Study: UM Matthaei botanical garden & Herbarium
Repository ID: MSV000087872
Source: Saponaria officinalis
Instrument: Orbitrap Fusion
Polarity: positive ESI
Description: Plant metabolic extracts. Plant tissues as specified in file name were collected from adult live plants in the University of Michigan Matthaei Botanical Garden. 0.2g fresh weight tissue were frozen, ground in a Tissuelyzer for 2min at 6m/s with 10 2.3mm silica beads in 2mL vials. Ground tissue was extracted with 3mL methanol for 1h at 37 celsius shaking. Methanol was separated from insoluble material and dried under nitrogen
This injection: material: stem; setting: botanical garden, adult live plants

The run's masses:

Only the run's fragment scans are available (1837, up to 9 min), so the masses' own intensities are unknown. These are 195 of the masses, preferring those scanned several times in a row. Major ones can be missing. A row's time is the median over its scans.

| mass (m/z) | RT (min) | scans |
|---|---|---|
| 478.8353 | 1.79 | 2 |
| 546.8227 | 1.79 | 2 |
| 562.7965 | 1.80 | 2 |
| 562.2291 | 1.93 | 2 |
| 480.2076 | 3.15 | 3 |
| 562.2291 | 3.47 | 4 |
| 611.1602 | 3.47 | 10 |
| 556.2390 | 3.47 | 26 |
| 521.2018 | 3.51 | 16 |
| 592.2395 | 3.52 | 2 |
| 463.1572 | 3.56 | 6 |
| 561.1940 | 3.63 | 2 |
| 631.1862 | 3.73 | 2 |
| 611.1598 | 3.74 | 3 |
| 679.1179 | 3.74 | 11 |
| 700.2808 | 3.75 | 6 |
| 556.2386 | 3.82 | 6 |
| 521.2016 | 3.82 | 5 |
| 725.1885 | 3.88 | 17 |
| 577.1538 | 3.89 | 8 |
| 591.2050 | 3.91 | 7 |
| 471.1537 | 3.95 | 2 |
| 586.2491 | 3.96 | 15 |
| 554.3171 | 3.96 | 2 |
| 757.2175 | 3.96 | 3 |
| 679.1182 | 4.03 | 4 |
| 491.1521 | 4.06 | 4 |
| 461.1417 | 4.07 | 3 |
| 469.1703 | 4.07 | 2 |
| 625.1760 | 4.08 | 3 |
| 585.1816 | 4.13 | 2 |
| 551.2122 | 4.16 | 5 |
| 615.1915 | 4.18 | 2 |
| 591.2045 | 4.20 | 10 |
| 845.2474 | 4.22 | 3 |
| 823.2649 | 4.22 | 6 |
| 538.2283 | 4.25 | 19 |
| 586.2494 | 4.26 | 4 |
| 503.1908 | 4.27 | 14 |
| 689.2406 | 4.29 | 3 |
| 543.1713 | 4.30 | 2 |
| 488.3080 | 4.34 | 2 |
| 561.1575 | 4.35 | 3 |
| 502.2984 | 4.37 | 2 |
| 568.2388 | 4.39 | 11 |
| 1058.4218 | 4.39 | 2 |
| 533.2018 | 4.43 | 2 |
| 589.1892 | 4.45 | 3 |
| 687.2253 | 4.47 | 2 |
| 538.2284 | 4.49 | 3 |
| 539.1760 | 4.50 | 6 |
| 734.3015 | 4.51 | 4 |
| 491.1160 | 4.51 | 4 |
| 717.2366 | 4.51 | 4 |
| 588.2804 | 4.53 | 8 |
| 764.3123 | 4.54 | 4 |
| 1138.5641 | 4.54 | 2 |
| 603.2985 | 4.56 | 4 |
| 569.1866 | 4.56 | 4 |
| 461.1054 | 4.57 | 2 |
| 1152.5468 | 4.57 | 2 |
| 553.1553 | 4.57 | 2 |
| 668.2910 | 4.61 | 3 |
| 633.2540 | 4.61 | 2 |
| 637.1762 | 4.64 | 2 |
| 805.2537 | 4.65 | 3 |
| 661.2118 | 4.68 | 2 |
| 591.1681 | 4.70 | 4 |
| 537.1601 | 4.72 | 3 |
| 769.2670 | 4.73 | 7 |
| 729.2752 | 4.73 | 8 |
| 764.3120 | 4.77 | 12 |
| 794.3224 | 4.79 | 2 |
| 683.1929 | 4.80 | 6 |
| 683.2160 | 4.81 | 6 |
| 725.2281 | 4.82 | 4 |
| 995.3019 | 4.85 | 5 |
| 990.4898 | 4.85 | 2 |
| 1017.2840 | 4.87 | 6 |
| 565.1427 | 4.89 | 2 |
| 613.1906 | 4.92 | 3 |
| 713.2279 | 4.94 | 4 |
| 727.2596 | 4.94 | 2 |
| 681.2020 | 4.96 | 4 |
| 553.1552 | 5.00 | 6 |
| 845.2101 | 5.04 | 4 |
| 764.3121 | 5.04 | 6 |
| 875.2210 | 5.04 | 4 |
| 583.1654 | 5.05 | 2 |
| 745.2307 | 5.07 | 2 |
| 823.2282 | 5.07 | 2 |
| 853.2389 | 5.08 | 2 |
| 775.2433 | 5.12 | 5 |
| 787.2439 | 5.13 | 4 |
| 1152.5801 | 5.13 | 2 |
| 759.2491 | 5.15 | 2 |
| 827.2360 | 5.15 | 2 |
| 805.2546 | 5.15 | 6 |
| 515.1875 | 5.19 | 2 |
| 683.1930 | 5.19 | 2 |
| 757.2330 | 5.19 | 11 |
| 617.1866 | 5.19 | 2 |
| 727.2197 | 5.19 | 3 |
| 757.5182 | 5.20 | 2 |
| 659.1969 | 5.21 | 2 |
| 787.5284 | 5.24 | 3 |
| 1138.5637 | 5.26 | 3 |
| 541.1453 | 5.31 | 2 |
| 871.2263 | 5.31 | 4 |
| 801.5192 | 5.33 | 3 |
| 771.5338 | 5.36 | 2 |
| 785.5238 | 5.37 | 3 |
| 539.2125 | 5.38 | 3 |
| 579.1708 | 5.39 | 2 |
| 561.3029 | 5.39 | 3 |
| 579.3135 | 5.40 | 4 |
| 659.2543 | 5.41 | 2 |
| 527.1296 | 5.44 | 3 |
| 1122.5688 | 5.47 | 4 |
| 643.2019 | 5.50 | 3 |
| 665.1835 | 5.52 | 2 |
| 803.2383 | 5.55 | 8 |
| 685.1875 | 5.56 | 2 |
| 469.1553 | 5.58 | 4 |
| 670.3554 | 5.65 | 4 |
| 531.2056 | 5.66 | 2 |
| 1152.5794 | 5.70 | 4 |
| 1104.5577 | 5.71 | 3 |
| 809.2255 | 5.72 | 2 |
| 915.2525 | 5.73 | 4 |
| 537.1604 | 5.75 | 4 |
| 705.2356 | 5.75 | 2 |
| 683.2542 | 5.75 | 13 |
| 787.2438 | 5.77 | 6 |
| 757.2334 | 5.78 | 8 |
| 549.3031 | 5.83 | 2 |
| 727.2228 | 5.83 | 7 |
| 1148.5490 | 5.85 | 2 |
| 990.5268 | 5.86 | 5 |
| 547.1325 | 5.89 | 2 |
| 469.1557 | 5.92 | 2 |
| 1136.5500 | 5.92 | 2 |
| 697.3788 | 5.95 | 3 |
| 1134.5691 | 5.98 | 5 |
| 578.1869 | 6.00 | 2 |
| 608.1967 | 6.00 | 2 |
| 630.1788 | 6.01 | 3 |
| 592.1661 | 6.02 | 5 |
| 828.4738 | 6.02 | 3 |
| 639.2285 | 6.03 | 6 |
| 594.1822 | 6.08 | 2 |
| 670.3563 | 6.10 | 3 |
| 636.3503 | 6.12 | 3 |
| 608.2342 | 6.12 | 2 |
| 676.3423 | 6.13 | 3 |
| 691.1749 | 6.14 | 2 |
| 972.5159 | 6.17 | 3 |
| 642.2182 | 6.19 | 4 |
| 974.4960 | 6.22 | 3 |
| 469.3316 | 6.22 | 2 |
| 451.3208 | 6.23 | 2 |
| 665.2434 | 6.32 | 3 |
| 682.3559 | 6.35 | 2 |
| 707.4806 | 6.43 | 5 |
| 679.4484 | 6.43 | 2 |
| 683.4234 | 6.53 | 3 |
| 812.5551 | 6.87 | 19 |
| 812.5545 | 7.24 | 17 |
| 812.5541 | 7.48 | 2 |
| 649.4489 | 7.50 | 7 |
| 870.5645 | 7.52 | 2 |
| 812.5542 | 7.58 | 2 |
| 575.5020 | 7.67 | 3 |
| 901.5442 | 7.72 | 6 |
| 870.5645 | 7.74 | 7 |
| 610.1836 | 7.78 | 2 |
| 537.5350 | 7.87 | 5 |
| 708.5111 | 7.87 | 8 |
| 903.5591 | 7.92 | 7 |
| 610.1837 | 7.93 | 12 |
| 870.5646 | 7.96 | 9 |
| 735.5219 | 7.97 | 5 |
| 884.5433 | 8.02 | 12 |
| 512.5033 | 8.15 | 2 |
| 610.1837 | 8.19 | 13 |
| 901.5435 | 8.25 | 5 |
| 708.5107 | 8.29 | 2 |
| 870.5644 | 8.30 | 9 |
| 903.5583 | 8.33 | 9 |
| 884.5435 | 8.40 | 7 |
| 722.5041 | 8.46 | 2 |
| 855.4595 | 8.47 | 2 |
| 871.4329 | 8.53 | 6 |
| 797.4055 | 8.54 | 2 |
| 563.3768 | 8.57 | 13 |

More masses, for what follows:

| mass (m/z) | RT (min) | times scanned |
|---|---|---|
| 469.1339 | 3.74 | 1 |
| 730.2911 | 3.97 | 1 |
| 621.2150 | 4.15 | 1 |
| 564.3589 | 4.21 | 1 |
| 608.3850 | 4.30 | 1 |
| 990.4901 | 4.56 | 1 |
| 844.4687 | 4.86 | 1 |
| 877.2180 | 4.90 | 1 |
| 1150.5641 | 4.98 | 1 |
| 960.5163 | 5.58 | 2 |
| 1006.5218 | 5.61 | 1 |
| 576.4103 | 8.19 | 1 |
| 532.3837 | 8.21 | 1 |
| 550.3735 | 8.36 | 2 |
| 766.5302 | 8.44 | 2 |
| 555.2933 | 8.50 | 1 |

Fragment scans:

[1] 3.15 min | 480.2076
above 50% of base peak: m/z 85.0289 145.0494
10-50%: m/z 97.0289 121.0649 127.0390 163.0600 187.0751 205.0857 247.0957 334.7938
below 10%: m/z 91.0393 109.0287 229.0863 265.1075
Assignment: [M+NH4]+ of C20H30O12; a weak lead is OCC1OC(OCCc2ccc(OC3OC(CO)C(O)C(O)C3O)cc2)C(O)C(O)C1O or something close to it. Estimated probability 0.50.
Annotated peaks:
- 85.0289 C4H5O2+
- 91.0393 C3H7O3+
- 97.0289 C5H5O2+
- 109.0287 C6H5O2+
- 121.0649 C8H9O+
- 145.0494 C6H9O4+
- 163.0600 C6H11O5+
- 187.0751 C12H11O2+
- 205.0857 C12H13O3+
- 229.0863 C14H13O3+
- 247.0957 C14H15O4+

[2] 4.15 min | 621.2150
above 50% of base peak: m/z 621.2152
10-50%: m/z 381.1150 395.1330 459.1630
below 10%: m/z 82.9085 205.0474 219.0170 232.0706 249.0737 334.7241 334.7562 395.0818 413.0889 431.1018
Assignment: [M+Na]+ of C28H38O14; a weak lead is COc1cc(C=CCO)cc(OC)c1OC(CO)C(O)c1cc(OC)c(OC2OC(CO)C(O)C(O)C2O)c(OC)c1 or something close to it. Estimated probability 0.51.
Annotated peaks:
- 205.0474 C9H10NaO4+
- 232.0706 C11H13NaO4+•
- 249.0737 C11H14NaO5+
- 381.1150 C16H22NaO9+
- 395.0818 C14H19O13+
- 395.1330 C19H23O9+
- 459.1630 C22H28NaO9+
- 621.2152 C28H38NaO14+ precursor
Structure candidates for C28H38O14 [M+Na]+, most likely first:
- COc1cc(C=CCO)cc(OC)c1OC(CO)C(O)c1cc(OC)c(OC2OC(CO)C(O)C(O)C2O)c(OC)c1 0.16
- COc1cc(C(O)C(COC2OC(CO)C(O)C(O)C2O)Oc2c(OC)cc(C=CCO)cc2OC)cc(OC)c1O 0.07
- COc1cc(OC(CO)C(O)c2cc(OC)c(OC3OC(CO)C(O)C(O)C3O)c(OC)c2)c(OC)cc1C=CCO 0.04
- none of these 0.73

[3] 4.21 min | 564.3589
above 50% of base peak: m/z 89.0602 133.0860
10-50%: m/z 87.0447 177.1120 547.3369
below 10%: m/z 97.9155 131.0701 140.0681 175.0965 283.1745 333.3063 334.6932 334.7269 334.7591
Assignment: Best structure, with high confidence: dodecaethylene glycol, OCCOCCOCCOCCOCCOCCOCCOCCOCCOCCOCCOCCO (C24H50O13, [M+NH4]+). Estimated probability 0.96. Class: Organooxygen compounds.
Annotated peaks:
- 87.0447 C4H7O2+
- 89.0602 C4H9O2+ from *CCOCCO
- 131.0701 C6H11O3+
- 133.0860 C6H13O3+ from *CCOCCOCCO
- 177.1120 C8H17O4+ from *CCOCCOCCOCCO
Structure candidates for C24H50O13 [M+NH4]+, most likely first:
- dodecaethylene glycol, OCCOCCOCCOCCOCCOCCOCCOCCOCCOCCOCCOCCO 0.96
- none of these 0.04

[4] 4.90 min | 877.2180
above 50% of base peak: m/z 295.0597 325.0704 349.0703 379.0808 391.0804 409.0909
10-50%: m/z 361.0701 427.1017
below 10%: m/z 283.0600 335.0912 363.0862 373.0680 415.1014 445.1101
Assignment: [M+H]+ of C43H40O20; a weak lead is O=c1cc(-c2ccc(O)cc2)oc2c(Cc3c(O)c(C4OC(CO)C(O)C(O)C4O)c(O)c4c(=O)cc(-c5ccc(O)cc5)oc34)c(O)c(C3OC(CO)C(O)C(O)C3O)c(O)c12 or something close to it. Estimated probability 0.50.
Annotated peaks:
- 283.0600 C16H11O5+
- 295.0597 C17H11O5+
- 325.0704 C18H13O6+
- 335.0912 C20H15O5+
- 349.0703 C20H13O6+
- 361.0701 C21H13O6+
- 363.0862 C21H15O6+
- 379.0808 C21H15O7+
- 391.0804 C22H15O7+
- 409.0909 C22H17O8+
- 415.1014 C21H19O9+
- 427.1017 C22H19O9+
Structure candidates for C43H40O20 [M+H]+, most likely first:
- O=c1cc(-c2ccc(O)cc2)oc2c(Cc3c(O)c(C4OC(CO)C(O)C(O)C4O)c(O)c4c(=O)cc(-c5ccc(O)cc5)oc34)c(O)c(C3OC(CO)C(O)C(O)C3O)c(O)c12 0.35
- none of these 0.65

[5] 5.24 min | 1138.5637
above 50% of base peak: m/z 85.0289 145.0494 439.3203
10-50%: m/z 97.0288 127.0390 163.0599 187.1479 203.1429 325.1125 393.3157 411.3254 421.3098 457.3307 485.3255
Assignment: Formula C53H84O25, ion [M+NH4]+. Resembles Saponarioside G (CC1(C)CCC2(C(=O)OC3OC(COC4OC(CO)C(O)C(O)C4O)C(O)C(OC4OC(CO)C(O)C(O)C4O)C3O)C(O)CC3(C)C(=CCC4C5(C)CCC(OC6OCC(O)C(O)C6O)C(C)(C(=O)O)C5CCC43C)C2C1) but not peak for peak; possibly an isomer. Compound class: Lipids and lipid-like molecules / Prenol lipids.
Annotated peaks:
- 85.0289 C4H5O2+
- 97.0288 C5H5O2+
- 145.0494 C6H9O4+
- 163.0599 C6H11O5+
- 187.1479 C14H19+
- 203.1429 C14H19O+
- 393.3157 C28H41O+
- 411.3254 C28H43O2+
- 421.3098 C29H41O2+
- 439.3203 C29H43O3+

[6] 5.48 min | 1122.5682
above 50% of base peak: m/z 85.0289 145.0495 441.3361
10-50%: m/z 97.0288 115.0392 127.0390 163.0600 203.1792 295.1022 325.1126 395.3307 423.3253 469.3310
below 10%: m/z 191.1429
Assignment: [M+NH4]+ of C53H84O24; a weak lead is CC1(C)CCC2(C(=O)OC3OC(COC4OC(CO)C(O)C(O)C4OC4OC(CO)C(O)C(O)C4O)C(O)C(O)C3O)CCC3(C)C(=CCC4C5(C)CCC(OC6OC(CO)C(O)C6O)C(C)(C(=O)O)C5CCC43C)C2C1 or something close to it. Estimated probability 0.52. Class: Prenol lipids.
Annotated peaks:
- 85.0289 C4H5O2+
- 97.0288 C5H5O2+
- 115.0392 C5H7O3+
- 145.0495 C6H9O4+
- 163.0600 C6H11O5+
- 191.1429 C13H19O+
- 203.1792 C15H23+
- 295.1022 C11H19O9+
- 325.1126 C12H21O10+
- 395.3307 C28H43O+
- 423.3253 C29H43O2+
- 441.3361 C29H45O3+
- 469.3310 C30H45O4+

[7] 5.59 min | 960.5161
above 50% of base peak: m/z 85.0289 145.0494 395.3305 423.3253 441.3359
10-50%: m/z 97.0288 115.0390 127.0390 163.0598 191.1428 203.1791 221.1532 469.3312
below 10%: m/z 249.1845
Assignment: [M+NH4]+ of C47H74O19; a weak lead is CC1(C)CCC2(C(=O)OC3OC(COC4OC(CO)C(O)C(O)C4O)C(O)C(O)C3O)CCC3(C)C(=CCC4C5(C)CCC(OC6OCC(O)C(O)C6O)C(C)(C(=O)O)C5CCC43C)C2C1 or something close to it. Estimated probability 0.52. Class: Prenol lipids.
Annotated peaks:
- 85.0289 C4H5O2+
- 97.0288 C5H5O2+
- 115.0390 C5H7O3+
- 145.0494 C6H9O4+
- 163.0598 C6H11O5+
- 191.1428 C13H19O+
- 203.1791 C15H23+
- 221.1532 C14H21O2+
- 249.1845 C16H25O2+
- 395.3305 C28H43O+
- 423.3253 C29H43O2+
- 441.3359 C29H45O3+
- 469.3312 C30H45O4+

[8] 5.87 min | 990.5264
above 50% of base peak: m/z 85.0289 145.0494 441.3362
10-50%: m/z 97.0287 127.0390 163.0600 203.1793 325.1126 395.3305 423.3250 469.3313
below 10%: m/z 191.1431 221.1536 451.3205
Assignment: [M+NH4]+ of C48H76O20; a weak lead is CC1(C)CCC2(C(=O)OC3OC(COC4OC(CO)C(O)C(O)C4O)C(O)C(O)C3O)CCC3(C)C(=CCC4C5(C)CCC(OC6OC(CO)C(O)C(O)C6O)C(C)(C(=O)O)C5CCC43C)C2C1 or something close to it. Estimated probability 0.52.
Annotated peaks:
- 85.0289 C4H5O2+
- 97.0287 C5H5O2+
- 145.0494 C6H9O4+
- 163.0600 C6H11O5+
- 191.1431 C13H19O+
- 203.1793 C15H23+
- 221.1536 C14H21O2+
- 325.1126 C12H21O10+
- 395.3305 C28H43O+
- 423.3250 C29H43O2+
- 441.3362 C29H45O3+
- 451.3205 C30H43O3+
- 469.3313 C30H45O4+
Structure candidates for C48H76O20 [M+NH4]+, most likely first:
- CC1(C)CCC2(C(=O)OC3OC(COC4OC(CO)C(O)C(O)C4O)C(O)C(O)C3O)CCC3(C)C(=CCC4C5(C)CCC(OC6OC(CO)C(O)C(O)C6O)C(C)(C(=O)O)C5CCC43C)C2C1 0.09
- CC1(C)CCC2(C(=O)OC3OC(COC4OC(CO)C(O)C(O)C4O)C(O)C(OC4OC(CO)C(O)C(O)C4O)C3O)CCC3(C)C(=CCC4C5(C)CCC(O)C(C)(C(=O)O)C5CCC43C)C2C1 0.08
- none of these 0.83

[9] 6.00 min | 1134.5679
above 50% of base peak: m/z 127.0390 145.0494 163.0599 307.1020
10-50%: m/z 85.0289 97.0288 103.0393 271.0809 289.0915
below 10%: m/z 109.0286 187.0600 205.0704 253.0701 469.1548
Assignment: [M+NH4]+ of C54H84O24; a weak lead is CC1(C)CCC2(C(=O)OC3OC(COC4OC(CO)C(O)C(O)C4O)C(O)C(OC4OC(COC(=O)CC(C)(O)CC(=O)O)C(O)C(O)C4O)C3O)CCC3(C)C(=CCC4C5(C)CCC(O)C(C)(C(=O)O)C5CCC43C)C2C1 or something close to it. Estimated probability 0.52. Class: Organooxygen compounds.
Annotated peaks:
- 85.0289 C4H5O2+
- 97.0288 C5H5O2+
- 103.0393 C4H7O3+
- 109.0286 C6H5O2+
- 145.0494 C6H9O4+
- 163.0599 C6H11O5+
- 187.0600 C8H11O5+
- 205.0704 C8H13O6+
- 253.0701 C12H13O6+
- 271.0809 C12H15O7+
- 289.0915 C12H17O8+
- 307.1020 C12H19O9+
- 469.1548 C18H29O14+
Structure candidates for C54H84O24 [M+NH4]+, most likely first:
- CC1(C)CCC2(C(=O)OC3OC(COC4OC(CO)C(O)C(O)C4O)C(O)C(OC4OC(COC(=O)CC(C)(O)CC(=O)O)C(O)C(O)C4O)C3O)CCC3(C)C(=CCC4C5(C)CCC(O)C(C)(C(=O)O)C5CCC43C)C2C1 0.17
- CC1(C)CCC2(C(=O)OC3OC(COC4OC(COC(=O)CC(C)(O)CC(=O)O)C(O)C(O)C4O)C(O)C(OC4OC(CO)C(O)C(O)C4O)C3O)CCC3(C)C(=CCC4C5(C)CCC(O)C(C)(C(=O)O)C5CCC43C)C2C1 0.06
- CC1(C)CCC2(C(=O)OC3OC(COC4OC(COC(=O)CC(C)(O)CC(=O)O)C(O)C(O)C4O)C(O)C(O)C3O)CCC3(C)C(=CCC4C5(C)CCC(OC6OC(CO)C(O)C(O)C6O)C(C)(C(=O)O)C5CCC43C)C2C1 0.04
- none of these 0.73

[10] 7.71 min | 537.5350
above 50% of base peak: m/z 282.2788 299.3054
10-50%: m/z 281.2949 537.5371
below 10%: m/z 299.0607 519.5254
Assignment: Likely N-[2-(hexadecanoylamino)ethyl]hexadecanamide, CCCCCCCCCCCCCCCC(=O)NCCNC(=O)CCCCCCCCCCCCCCC or a close isomer (C34H68N2O2, [M+H]+). Estimated probability 0.73. Class: Fatty Acyls.
Annotated peaks:
- 281.2949 C18H37N2+
- 282.2788 C18H36NO+
- 299.3054 C18H39N2O+
- 537.5371 C34H69N2O2+ precursor

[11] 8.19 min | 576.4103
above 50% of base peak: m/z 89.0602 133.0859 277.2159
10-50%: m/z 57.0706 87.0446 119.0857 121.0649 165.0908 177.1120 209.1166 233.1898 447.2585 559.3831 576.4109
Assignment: [M+NH4]+ of C30H54O9; best candidate, uncertain: Anapoe-X-114, CC(C)(C)CC(C)(C)c1ccc(OCCOCCOCCOCCOCCOCCOCCOCCO)cc1. Estimated probability 0.53.
Annotated peaks:
- 57.0706 C4H9+
- 87.0446 C4H7O2+
- 89.0602 C4H9O2+
- 119.0857 C9H11+
- 121.0649 C8H9O+
- 133.0859 C6H13O3+
- 165.0908 C10H13O2+
- 177.1120 C8H17O4+
- 209.1166 C12H17O3+
- 233.1898 C16H25O+
- 277.2159 C18H29O2+
- 447.2585 C22H39O9+
- 559.3831 C30H55O9+ (NH3 lost)
- 576.4109 C30H58NO9+ precursor
Structure candidates for C30H54O9 [M+NH4]+, most likely first:
- Anapoe-X-114, CC(C)(C)CC(C)(C)c1ccc(OCCOCCOCCOCCOCCOCCOCCOCCO)cc1 0.53
- CCCCCCCCc1ccc(OCCOCCOCCOCCOCCOCCOCCOCCO)cc1 0.11
- none of these 0.36

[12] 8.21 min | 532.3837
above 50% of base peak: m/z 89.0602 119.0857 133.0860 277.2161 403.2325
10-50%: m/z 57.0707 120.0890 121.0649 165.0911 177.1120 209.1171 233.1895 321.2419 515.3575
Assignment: Likely CC(C)(C)CC(C)(C)c1ccc(OCCOCCOCCOCCOCCOCCOCCO)cc1 (C28H50O8, [M+NH4]+). Estimated probability 0.78.
Annotated peaks:
- 57.0707 C4H9+ from *C(C)(C)C
- 119.0857 C9H11+
- 121.0649 C8H9O+
- 165.0911 C10H13O2+
- 209.1171 C12H17O3+
- 233.1895 C16H25O+ from *CCOc1ccc(C(C)(C)CC(C)(C)C)cc1
- 277.2161 C18H29O2+ from *CCOCCOc1ccc(C(C)(C)CC(C)(C)C)cc1
- 403.2325 C20H35O8+ from *c1ccc(OCCOCCOCCOCCOCCOCCOCCO)cc1
- 515.3575 C28H51O8+ (NH3 lost)
Structure candidates for C28H50O8 [M+NH4]+, most likely first:
- CC(C)(C)CC(C)(C)c1ccc(OCCOCCOCCOCCOCCOCCOCCO)cc1 0.78
- none of these 0.22

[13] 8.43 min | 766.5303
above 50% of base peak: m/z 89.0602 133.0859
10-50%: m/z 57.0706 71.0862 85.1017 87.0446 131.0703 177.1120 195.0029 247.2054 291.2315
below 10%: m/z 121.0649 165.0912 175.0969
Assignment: [M+NH4]+ of C39H72O13; a weak lead is CCCCCCCCCc1ccc(OCCOCCOCCOCCOCCOCCOCCOCCOCCOCCOCCOCCO)cc1 or something close to it. Estimated probability 0.52.
Annotated peaks:
- 57.0706 C4H9+
- 71.0862 C5H11+
- 85.1017 C6H13+
- 87.0446 C4H7O2+
- 89.0602 C4H9O2+
- 121.0649 C8H9O+
- 131.0703 C6H11O3+
- 133.0859 C6H13O3+
- 165.0912 C10H13O2+
- 175.0969 C8H15O4+
- 177.1120 C8H17O4+
- 247.2054 C17H27O+
- 291.2315 C19H31O2+
Structure candidates for C39H72O13 [M+NH4]+, most likely first:
- CCCCCCCCCc1ccc(OCCOCCOCCOCCOCCOCCOCCOCCOCCOCCOCCOCCO)cc1 0.33
- CCCCCCC(C)(C)c1ccc(OCCOCCOCCOCCOCCOCCOCCOCCOCCOCCOCCOCCO)cc1 0.04
- none of these 0.63

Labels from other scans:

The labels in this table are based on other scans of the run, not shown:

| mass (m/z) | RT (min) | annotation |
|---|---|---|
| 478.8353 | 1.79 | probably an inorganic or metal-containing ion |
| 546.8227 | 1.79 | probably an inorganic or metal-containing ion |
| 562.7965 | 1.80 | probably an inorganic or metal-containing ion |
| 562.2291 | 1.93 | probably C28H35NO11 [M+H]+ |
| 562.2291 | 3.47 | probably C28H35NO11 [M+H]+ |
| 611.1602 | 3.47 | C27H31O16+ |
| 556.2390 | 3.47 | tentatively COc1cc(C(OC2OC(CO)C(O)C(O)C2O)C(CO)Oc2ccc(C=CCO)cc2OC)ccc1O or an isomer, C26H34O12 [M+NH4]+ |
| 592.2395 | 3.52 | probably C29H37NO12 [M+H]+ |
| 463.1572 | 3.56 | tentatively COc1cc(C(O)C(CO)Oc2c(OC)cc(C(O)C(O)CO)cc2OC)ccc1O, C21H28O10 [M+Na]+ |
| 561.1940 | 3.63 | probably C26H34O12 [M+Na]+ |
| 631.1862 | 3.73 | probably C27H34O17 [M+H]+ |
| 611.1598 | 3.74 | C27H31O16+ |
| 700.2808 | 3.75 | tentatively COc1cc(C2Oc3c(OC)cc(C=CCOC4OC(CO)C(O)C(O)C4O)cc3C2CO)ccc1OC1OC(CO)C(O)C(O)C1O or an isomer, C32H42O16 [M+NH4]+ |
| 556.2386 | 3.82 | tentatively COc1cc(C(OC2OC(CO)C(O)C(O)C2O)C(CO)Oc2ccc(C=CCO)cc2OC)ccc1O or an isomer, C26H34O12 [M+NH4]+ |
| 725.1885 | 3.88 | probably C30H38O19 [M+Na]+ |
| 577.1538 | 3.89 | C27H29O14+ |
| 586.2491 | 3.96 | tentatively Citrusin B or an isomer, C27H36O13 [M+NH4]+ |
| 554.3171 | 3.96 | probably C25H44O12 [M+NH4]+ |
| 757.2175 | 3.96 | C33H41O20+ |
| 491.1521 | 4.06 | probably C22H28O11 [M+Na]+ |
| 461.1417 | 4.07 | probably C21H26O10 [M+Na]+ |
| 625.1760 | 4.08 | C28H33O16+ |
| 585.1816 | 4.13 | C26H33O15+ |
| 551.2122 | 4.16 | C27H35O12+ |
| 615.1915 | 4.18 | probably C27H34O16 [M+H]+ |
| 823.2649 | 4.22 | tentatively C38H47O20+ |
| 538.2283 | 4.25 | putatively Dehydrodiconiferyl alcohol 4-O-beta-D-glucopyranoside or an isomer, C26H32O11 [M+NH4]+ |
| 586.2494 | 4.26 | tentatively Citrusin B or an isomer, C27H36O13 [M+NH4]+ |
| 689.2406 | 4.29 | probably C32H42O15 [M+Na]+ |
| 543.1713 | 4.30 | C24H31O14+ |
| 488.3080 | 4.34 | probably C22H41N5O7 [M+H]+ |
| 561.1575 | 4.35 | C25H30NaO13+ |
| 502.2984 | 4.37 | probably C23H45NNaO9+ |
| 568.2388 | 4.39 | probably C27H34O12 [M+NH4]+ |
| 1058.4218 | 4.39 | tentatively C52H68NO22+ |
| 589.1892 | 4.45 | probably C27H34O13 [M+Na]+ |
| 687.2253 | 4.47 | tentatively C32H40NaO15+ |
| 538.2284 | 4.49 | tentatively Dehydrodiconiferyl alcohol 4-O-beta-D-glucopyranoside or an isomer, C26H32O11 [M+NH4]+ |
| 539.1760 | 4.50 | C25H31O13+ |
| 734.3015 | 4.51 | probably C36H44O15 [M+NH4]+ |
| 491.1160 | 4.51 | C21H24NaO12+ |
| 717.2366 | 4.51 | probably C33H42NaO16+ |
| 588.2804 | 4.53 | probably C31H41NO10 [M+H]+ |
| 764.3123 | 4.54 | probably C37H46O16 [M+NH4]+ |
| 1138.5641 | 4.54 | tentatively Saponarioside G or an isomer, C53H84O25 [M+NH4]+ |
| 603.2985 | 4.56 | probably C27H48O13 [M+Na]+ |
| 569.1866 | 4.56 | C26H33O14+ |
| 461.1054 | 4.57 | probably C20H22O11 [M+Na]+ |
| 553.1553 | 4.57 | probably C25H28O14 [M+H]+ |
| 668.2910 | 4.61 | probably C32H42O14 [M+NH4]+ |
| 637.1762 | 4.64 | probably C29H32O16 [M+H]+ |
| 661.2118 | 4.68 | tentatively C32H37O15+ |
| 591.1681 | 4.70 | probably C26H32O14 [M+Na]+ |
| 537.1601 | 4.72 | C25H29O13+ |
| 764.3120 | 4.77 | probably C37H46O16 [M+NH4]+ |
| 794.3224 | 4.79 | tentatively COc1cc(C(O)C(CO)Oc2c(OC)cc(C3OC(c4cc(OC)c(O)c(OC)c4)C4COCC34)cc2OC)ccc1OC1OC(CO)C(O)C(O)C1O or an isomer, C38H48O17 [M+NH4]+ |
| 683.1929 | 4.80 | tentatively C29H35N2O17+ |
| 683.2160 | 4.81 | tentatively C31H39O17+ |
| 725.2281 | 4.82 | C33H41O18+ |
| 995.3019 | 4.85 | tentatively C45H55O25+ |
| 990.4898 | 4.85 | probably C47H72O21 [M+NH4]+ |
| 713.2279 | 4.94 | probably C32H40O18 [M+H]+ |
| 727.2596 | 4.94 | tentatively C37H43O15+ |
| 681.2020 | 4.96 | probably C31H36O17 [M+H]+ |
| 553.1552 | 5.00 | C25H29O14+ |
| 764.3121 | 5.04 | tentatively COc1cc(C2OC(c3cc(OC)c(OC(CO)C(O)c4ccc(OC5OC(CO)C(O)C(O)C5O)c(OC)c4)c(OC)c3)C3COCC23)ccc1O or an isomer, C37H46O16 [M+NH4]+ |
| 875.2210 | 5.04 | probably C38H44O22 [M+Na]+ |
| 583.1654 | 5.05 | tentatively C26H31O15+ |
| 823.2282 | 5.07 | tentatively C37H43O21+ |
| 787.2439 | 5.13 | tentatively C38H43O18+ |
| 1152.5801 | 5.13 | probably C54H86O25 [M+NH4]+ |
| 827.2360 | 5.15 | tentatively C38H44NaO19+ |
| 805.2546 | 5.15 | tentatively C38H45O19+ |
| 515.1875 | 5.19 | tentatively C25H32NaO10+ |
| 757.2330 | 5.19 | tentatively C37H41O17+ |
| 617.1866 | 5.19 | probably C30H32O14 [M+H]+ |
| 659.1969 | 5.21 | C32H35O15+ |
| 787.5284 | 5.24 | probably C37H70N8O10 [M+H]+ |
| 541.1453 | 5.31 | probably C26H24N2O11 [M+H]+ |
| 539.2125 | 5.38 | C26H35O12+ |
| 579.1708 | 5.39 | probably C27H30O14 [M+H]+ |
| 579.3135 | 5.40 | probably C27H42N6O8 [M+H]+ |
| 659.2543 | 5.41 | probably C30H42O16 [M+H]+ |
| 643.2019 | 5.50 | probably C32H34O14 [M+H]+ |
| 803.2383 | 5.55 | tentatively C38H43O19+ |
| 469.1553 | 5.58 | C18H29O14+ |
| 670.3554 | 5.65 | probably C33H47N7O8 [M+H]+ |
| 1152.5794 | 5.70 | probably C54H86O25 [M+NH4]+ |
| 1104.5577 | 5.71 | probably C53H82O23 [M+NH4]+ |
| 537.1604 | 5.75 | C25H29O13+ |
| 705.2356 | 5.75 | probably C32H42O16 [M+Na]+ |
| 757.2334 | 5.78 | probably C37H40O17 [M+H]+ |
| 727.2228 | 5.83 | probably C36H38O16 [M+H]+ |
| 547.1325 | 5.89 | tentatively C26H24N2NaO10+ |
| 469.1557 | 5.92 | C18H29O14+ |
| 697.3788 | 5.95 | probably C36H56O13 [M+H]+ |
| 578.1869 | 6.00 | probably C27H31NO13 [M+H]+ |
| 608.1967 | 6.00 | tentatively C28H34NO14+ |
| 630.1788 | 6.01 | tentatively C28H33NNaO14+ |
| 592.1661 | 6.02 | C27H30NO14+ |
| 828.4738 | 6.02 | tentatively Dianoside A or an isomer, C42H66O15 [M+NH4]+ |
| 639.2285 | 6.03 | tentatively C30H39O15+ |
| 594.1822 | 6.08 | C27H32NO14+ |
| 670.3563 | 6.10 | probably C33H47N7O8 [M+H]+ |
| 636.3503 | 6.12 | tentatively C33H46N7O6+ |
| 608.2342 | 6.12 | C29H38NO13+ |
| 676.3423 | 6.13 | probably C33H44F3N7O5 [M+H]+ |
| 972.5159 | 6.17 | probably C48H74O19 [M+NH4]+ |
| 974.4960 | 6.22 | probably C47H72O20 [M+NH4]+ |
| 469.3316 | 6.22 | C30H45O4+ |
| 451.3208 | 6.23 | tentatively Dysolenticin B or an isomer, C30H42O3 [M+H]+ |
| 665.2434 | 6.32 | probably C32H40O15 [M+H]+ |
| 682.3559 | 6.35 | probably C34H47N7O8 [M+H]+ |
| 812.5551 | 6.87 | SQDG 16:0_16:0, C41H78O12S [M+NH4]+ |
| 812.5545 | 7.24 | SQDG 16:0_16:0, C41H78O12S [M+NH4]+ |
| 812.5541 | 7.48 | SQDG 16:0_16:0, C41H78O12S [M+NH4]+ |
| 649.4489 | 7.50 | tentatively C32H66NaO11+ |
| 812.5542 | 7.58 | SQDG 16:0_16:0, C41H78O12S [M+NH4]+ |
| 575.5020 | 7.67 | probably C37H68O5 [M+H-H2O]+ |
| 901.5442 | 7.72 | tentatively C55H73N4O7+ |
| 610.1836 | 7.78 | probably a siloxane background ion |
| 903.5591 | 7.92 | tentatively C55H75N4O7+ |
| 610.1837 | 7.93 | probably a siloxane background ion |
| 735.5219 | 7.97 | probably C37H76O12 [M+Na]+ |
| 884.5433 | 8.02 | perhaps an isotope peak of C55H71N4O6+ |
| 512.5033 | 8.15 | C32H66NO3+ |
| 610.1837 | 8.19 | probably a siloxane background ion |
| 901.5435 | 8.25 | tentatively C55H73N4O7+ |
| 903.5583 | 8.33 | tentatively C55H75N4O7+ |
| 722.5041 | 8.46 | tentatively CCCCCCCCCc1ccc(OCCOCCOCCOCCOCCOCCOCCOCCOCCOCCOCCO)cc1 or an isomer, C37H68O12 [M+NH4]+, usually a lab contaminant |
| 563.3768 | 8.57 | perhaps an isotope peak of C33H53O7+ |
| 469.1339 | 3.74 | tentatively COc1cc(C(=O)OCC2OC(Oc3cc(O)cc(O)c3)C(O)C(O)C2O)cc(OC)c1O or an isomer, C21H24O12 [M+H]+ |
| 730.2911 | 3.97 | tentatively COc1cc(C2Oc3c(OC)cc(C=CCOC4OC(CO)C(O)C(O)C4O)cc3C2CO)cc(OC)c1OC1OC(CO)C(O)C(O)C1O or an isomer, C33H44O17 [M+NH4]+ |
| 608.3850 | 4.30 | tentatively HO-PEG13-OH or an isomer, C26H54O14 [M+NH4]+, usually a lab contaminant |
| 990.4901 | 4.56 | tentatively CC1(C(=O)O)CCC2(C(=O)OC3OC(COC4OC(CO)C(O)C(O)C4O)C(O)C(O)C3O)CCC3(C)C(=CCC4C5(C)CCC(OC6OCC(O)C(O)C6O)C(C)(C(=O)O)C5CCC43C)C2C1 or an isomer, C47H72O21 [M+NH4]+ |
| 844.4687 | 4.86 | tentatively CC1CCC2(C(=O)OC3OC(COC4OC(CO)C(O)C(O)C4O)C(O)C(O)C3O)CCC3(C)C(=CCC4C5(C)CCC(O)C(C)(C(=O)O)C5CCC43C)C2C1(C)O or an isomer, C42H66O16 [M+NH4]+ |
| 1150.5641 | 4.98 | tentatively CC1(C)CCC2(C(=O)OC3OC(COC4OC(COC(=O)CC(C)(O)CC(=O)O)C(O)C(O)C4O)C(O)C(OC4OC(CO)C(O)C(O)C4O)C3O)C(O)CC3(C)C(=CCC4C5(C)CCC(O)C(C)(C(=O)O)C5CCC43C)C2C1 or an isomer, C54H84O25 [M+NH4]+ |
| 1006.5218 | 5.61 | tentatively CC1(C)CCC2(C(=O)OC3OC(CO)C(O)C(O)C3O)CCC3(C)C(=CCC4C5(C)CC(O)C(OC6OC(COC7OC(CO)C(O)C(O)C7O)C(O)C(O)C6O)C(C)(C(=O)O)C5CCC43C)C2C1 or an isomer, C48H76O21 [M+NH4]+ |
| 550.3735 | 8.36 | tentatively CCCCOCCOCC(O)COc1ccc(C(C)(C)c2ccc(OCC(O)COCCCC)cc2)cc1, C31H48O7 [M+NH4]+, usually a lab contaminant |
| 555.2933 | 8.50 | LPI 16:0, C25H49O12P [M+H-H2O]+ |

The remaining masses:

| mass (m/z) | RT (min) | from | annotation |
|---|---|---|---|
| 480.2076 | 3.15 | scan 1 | tentatively OCC1OC(OCCc2ccc(OC3OC(CO)C(O)C(O)C3O)cc2)C(O)C(O)C1O or an isomer, C20H30O12 [M+NH4]+ |
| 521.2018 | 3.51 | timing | probably [M+H-H2O]+ of the molecule that gives 556.2390 (C26H34O12) |
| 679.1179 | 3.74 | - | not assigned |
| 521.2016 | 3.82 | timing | probably [M+H-H2O]+ of the molecule that gives 556.2386 (C26H34O12) |
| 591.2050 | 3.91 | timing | probably [M+Na]+ of the molecule that gives 586.2491 (tentatively Citrusin B or an isomer) |
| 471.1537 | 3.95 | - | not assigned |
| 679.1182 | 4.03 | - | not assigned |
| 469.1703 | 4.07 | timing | probably [M+H]+ of the molecule that gives 491.1521 (C22H28O11) |
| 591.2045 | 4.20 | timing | probably [M+Na]+ of the molecule that gives 586.2494 (tentatively Citrusin B or an isomer) |
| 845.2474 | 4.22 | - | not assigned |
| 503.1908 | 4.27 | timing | probably [M+H-H2O]+ of the molecule that gives 538.2283 (C26H32O11) |
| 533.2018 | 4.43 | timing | probably [M+H-H2O]+ of the molecule that gives 568.2388 (C27H34O12) |
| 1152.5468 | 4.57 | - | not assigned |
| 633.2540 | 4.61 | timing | probably [M+H-H2O]+ of the molecule that gives 668.2910 (C32H42O14) |
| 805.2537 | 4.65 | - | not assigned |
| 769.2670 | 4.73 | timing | probably [M+Na]+ of the molecule that gives 764.3120 (C37H46O16) |
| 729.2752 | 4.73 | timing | probably [M+H-H2O]+ of the molecule that gives 764.3120 (C37H46O16) |
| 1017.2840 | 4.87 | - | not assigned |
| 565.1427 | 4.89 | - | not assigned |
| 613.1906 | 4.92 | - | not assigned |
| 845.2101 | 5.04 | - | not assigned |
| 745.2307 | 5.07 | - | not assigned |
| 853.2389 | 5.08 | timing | probably [M+H]+ of the molecule that gives 875.2210 (C38H44O22) |
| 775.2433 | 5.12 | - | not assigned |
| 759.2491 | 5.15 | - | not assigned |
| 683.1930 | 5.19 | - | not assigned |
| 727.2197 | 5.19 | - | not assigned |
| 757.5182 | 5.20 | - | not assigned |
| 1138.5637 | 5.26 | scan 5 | tentatively Saponarioside G or an isomer, C53H84O25 [M+NH4]+ |
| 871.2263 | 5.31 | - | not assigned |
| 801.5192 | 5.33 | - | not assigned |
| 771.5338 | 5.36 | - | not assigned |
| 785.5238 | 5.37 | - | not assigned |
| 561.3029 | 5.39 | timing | probably [M+H-H2O]+ of the molecule that gives 579.3135 (C27H42N6O8) |
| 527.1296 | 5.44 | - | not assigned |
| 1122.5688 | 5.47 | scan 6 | tentatively CC1(C)CCC2(C(=O)OC3OC(COC4OC(CO)C(O)C(O)C4OC4OC(CO)C(O)C(O)C4O)C(O)C(O)C3O)CCC3(C)C(=CCC4C5(C)CCC(OC6OC(CO)C(O)C6O)C(C)(C(=O)O)C5CCC43C)C2C1 or an isomer, C53H84O24 [M+NH4]+ |
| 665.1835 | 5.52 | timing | probably [M+Na]+ of the molecule that gives 643.2019 (C32H34O14) |
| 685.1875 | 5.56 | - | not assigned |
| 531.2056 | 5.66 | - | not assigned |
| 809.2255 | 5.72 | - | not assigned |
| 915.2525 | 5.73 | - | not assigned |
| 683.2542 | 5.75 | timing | probably [M+H]+ of the molecule that gives 705.2356 (C32H42O16) |
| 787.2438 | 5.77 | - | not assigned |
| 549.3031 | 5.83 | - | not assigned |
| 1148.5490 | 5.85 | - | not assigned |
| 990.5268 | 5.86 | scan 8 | tentatively CC1(C)CCC2(C(=O)OC3OC(COC4OC(CO)C(O)C(O)C4O)C(O)C(O)C3O)CCC3(C)C(=CCC4C5(C)CCC(OC6OC(CO)C(O)C(O)C6O)C(C)(C(=O)O)C5CCC43C)C2C1 or an isomer, C48H76O20 [M+NH4]+ |
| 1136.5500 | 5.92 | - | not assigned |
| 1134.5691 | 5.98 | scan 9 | tentatively CC1(C)CCC2(C(=O)OC3OC(COC4OC(CO)C(O)C(O)C4O)C(O)C(OC4OC(COC(=O)CC(C)(O)CC(=O)O)C(O)C(O)C4O)C3O)CCC3(C)C(=CCC4C5(C)CCC(O)C(C)(C(=O)O)C5CCC43C)C2C1 or an isomer, C54H84O24 [M+NH4]+ |
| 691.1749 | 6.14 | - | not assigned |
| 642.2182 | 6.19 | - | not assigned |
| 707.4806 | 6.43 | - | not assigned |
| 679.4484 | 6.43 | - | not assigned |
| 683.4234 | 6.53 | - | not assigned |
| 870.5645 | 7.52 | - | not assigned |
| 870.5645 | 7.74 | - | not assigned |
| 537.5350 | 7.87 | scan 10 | likely N-[2-(hexadecanoylamino)ethyl]hexadecanamide or an isomer, C34H68N2O2 [M+H]+, usually a lab contaminant |
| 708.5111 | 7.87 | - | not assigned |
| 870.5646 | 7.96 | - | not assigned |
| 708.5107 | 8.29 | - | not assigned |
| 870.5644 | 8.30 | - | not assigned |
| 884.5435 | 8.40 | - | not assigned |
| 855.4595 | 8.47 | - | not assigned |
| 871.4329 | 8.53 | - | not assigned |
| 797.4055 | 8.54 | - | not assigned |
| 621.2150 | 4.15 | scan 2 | tentatively COc1cc(C=CCO)cc(OC)c1OC(CO)C(O)c1cc(OC)c(OC2OC(CO)C(O)C(O)C2O)c(OC)c1 or an isomer, C28H38O14 [M+Na]+ |
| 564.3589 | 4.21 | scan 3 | dodecaethylene glycol, C24H50O13 [M+NH4]+, usually a lab contaminant |
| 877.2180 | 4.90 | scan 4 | tentatively O=c1cc(-c2ccc(O)cc2)oc2c(Cc3c(O)c(C4OC(CO)C(O)C(O)C4O)c(O)c4c(=O)cc(-c5ccc(O)cc5)oc34)c(O)c(C3OC(CO)C(O)C(O)C3O)c(O)c12 or an isomer, C43H40O20 [M+H]+ |
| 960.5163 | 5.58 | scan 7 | tentatively CC1(C)CCC2(C(=O)OC3OC(COC4OC(CO)C(O)C(O)C4O)C(O)C(O)C3O)CCC3(C)C(=CCC4C5(C)CCC(OC6OCC(O)C(O)C6O)C(C)(C(=O)O)C5CCC43C)C2C1 or an isomer, C47H74O19 [M+NH4]+ |
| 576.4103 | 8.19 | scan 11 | tentatively Anapoe-X-114, C30H54O9 [M+NH4]+, usually a lab contaminant |
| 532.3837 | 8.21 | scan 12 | likely CC(C)(C)CC(C)(C)c1ccc(OCCOCCOCCOCCOCCOCCOCCO)cc1, C28H50O8 [M+NH4]+, usually a lab contaminant |
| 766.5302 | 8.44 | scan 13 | tentatively CCCCCCCCCc1ccc(OCCOCCOCCOCCOCCOCCOCCOCCOCCOCCOCCOCCO)cc1 or an isomer, C39H72O13 [M+NH4]+, usually a lab contaminant |

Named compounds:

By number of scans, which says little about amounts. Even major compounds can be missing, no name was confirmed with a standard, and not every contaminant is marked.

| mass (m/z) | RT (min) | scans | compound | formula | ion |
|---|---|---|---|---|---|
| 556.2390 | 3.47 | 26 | tentatively COc1cc(C(OC2OC(CO)C(O)C(O)C2O)C(CO)Oc2ccc(C=CCO)cc2OC)ccc1O or an isomer | C26H34O12 | [M+NH4]+ |
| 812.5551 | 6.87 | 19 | SQDG 16:0_16:0 | C41H78O12S | [M+NH4]+ |
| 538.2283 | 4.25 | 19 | putatively Dehydrodiconiferyl alcohol 4-O-beta-D-glucopyranoside or an isomer | C26H32O11 | [M+NH4]+ |
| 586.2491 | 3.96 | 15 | tentatively Citrusin B or an isomer | C27H36O13 | [M+NH4]+ |
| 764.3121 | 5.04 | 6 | tentatively COc1cc(C2OC(c3cc(OC)c(OC(CO)C(O)c4ccc(OC5OC(CO)C(O)C(O)C5O)c(OC)c4)c(OC)c3)C3COCC23)ccc1O or an isomer | C37H46O16 | [M+NH4]+ |
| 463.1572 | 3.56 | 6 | tentatively COc1cc(C(O)C(CO)Oc2c(OC)cc(C(O)C(O)CO)cc2OC)ccc1O | C21H28O10 | [M+Na]+ |
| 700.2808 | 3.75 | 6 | tentatively COc1cc(C2Oc3c(OC)cc(C=CCOC4OC(CO)C(O)C(O)C4O)cc3C2CO)ccc1OC1OC(CO)C(O)C(O)C1O or an isomer | C32H42O16 | [M+NH4]+ |
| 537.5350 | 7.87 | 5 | likely N-[2-(hexadecanoylamino)ethyl]hexadecanamide or an isomer, usually a lab contaminant | C34H68N2O2 | [M+H]+ |
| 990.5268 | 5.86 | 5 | tentatively CC1(C)CCC2(C(=O)OC3OC(COC4OC(CO)C(O)C(O)C4O)C(O)C(O)C3O)CCC3(C)C(=CCC4C5(C)CCC(OC6OC(CO)C(O)C(O)C6O)C(C)(C(=O)O)C5CCC43C)C2C1 or an isomer | C48H76O20 | [M+NH4]+ |
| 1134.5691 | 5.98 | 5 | tentatively CC1(C)CCC2(C(=O)OC3OC(COC4OC(CO)C(O)C(O)C4O)C(O)C(OC4OC(COC(=O)CC(C)(O)CC(=O)O)C(O)C(O)C4O)C3O)CCC3(C)C(=CCC4C5(C)CCC(O)C(C)(C(=O)O)C5CCC43C)C2C1 or an isomer | C54H84O24 | [M+NH4]+ |
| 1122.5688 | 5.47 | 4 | tentatively CC1(C)CCC2(C(=O)OC3OC(COC4OC(CO)C(O)C(O)C4OC4OC(CO)C(O)C(O)C4O)C(O)C(O)C3O)CCC3(C)C(=CCC4C5(C)CCC(OC6OC(CO)C(O)C6O)C(C)(C(=O)O)C5CCC43C)C2C1 or an isomer | C53H84O24 | [M+NH4]+ |
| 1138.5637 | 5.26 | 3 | tentatively Saponarioside G or an isomer | C53H84O25 | [M+NH4]+ |
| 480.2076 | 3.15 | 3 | tentatively OCC1OC(OCCc2ccc(OC3OC(CO)C(O)C(O)C3O)cc2)C(O)C(O)C1O or an isomer | C20H30O12 | [M+NH4]+ |
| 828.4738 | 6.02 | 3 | tentatively Dianoside A or an isomer | C42H66O15 | [M+NH4]+ |
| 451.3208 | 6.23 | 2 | tentatively Dysolenticin B or an isomer | C30H42O3 | [M+H]+ |
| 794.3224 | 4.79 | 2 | tentatively COc1cc(C(O)C(CO)Oc2c(OC)cc(C3OC(c4cc(OC)c(O)c(OC)c4)C4COCC34)cc2OC)ccc1OC1OC(CO)C(O)C(O)C1O or an isomer | C38H48O17 | [M+NH4]+ |
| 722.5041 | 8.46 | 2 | tentatively CCCCCCCCCc1ccc(OCCOCCOCCOCCOCCOCCOCCOCCOCCOCCOCCO)cc1 or an isomer, usually a lab contaminant | C37H68O12 | [M+NH4]+ |
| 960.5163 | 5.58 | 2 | tentatively CC1(C)CCC2(C(=O)OC3OC(COC4OC(CO)C(O)C(O)C4O)C(O)C(O)C3O)CCC3(C)C(=CCC4C5(C)CCC(OC6OCC(O)C(O)C6O)C(C)(C(=O)O)C5CCC43C)C2C1 or an isomer | C47H74O19 | [M+NH4]+ |
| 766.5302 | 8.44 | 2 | tentatively CCCCCCCCCc1ccc(OCCOCCOCCOCCOCCOCCOCCOCCOCCOCCOCCOCCO)cc1 or an isomer, usually a lab contaminant | C39H72O13 | [M+NH4]+ |
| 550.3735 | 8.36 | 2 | tentatively CCCCOCCOCC(O)COc1ccc(C(C)(C)c2ccc(OCC(O)COCCCC)cc2)cc1, usually a lab contaminant | C31H48O7 | [M+NH4]+ |
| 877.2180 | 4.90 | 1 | tentatively O=c1cc(-c2ccc(O)cc2)oc2c(Cc3c(O)c(C4OC(CO)C(O)C(O)C4O)c(O)c4c(=O)cc(-c5ccc(O)cc5)oc34)c(O)c(C3OC(CO)C(O)C(O)C3O)c(O)c12 or an isomer | C43H40O20 | [M+H]+ |
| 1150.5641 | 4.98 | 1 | tentatively CC1(C)CCC2(C(=O)OC3OC(COC4OC(COC(=O)CC(C)(O)CC(=O)O)C(O)C(O)C4O)C(O)C(OC4OC(CO)C(O)C(O)C4O)C3O)C(O)CC3(C)C(=CCC4C5(C)CCC(O)C(C)(C(=O)O)C5CCC43C)C2C1 or an isomer | C54H84O25 | [M+NH4]+ |
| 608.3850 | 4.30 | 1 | tentatively HO-PEG13-OH or an isomer, usually a lab contaminant | C26H54O14 | [M+NH4]+ |
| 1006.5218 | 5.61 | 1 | tentatively CC1(C)CCC2(C(=O)OC3OC(CO)C(O)C(O)C3O)CCC3(C)C(=CCC4C5(C)CC(O)C(OC6OC(COC7OC(CO)C(O)C(O)C7O)C(O)C(O)C6O)C(C)(C(=O)O)C5CCC43C)C2C1 or an isomer | C48H76O21 | [M+NH4]+ |
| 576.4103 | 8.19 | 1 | tentatively Anapoe-X-114, usually a lab contaminant | C30H54O9 | [M+NH4]+ |
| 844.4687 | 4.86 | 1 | tentatively CC1CCC2(C(=O)OC3OC(COC4OC(CO)C(O)C(O)C4O)C(O)C(O)C3O)CCC3(C)C(=CCC4C5(C)CCC(O)C(C)(C(=O)O)C5CCC43C)C2C1(C)O or an isomer | C42H66O16 | [M+NH4]+ |
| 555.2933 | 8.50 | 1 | LPI 16:0 | C25H49O12P | [M+H-H2O]+ |
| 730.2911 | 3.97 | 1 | tentatively COc1cc(C2Oc3c(OC)cc(C=CCOC4OC(CO)C(O)C(O)C4O)cc3C2CO)cc(OC)c1OC1OC(CO)C(O)C(O)C1O or an isomer | C33H44O17 | [M+NH4]+ |
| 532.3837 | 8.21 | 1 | likely CC(C)(C)CC(C)(C)c1ccc(OCCOCCOCCOCCOCCOCCOCCO)cc1, usually a lab contaminant | C28H50O8 | [M+NH4]+ |
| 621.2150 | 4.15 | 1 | tentatively COc1cc(C=CCO)cc(OC)c1OC(CO)C(O)c1cc(OC)c(OC2OC(CO)C(O)C(O)C2O)c(OC)c1 or an isomer | C28H38O14 | [M+Na]+ |
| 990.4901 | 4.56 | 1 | tentatively CC1(C(=O)O)CCC2(C(=O)OC3OC(COC4OC(CO)C(O)C(O)C4O)C(O)C(O)C3O)CCC3(C)C(=CCC4C5(C)CCC(OC6OCC(O)C(O)C6O)C(C)(C(=O)O)C5CCC43C)C2C1 or an isomer | C47H72O21 | [M+NH4]+ |
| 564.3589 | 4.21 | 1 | dodecaethylene glycol, usually a lab contaminant | C24H50O13 | [M+NH4]+ |
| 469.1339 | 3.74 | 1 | tentatively COc1cc(C(=O)OCC2OC(Oc3cc(O)cc(O)c3)C(O)C(O)C2O)cc(OC)c1O or an isomer | C21H24O12 | [M+H]+ |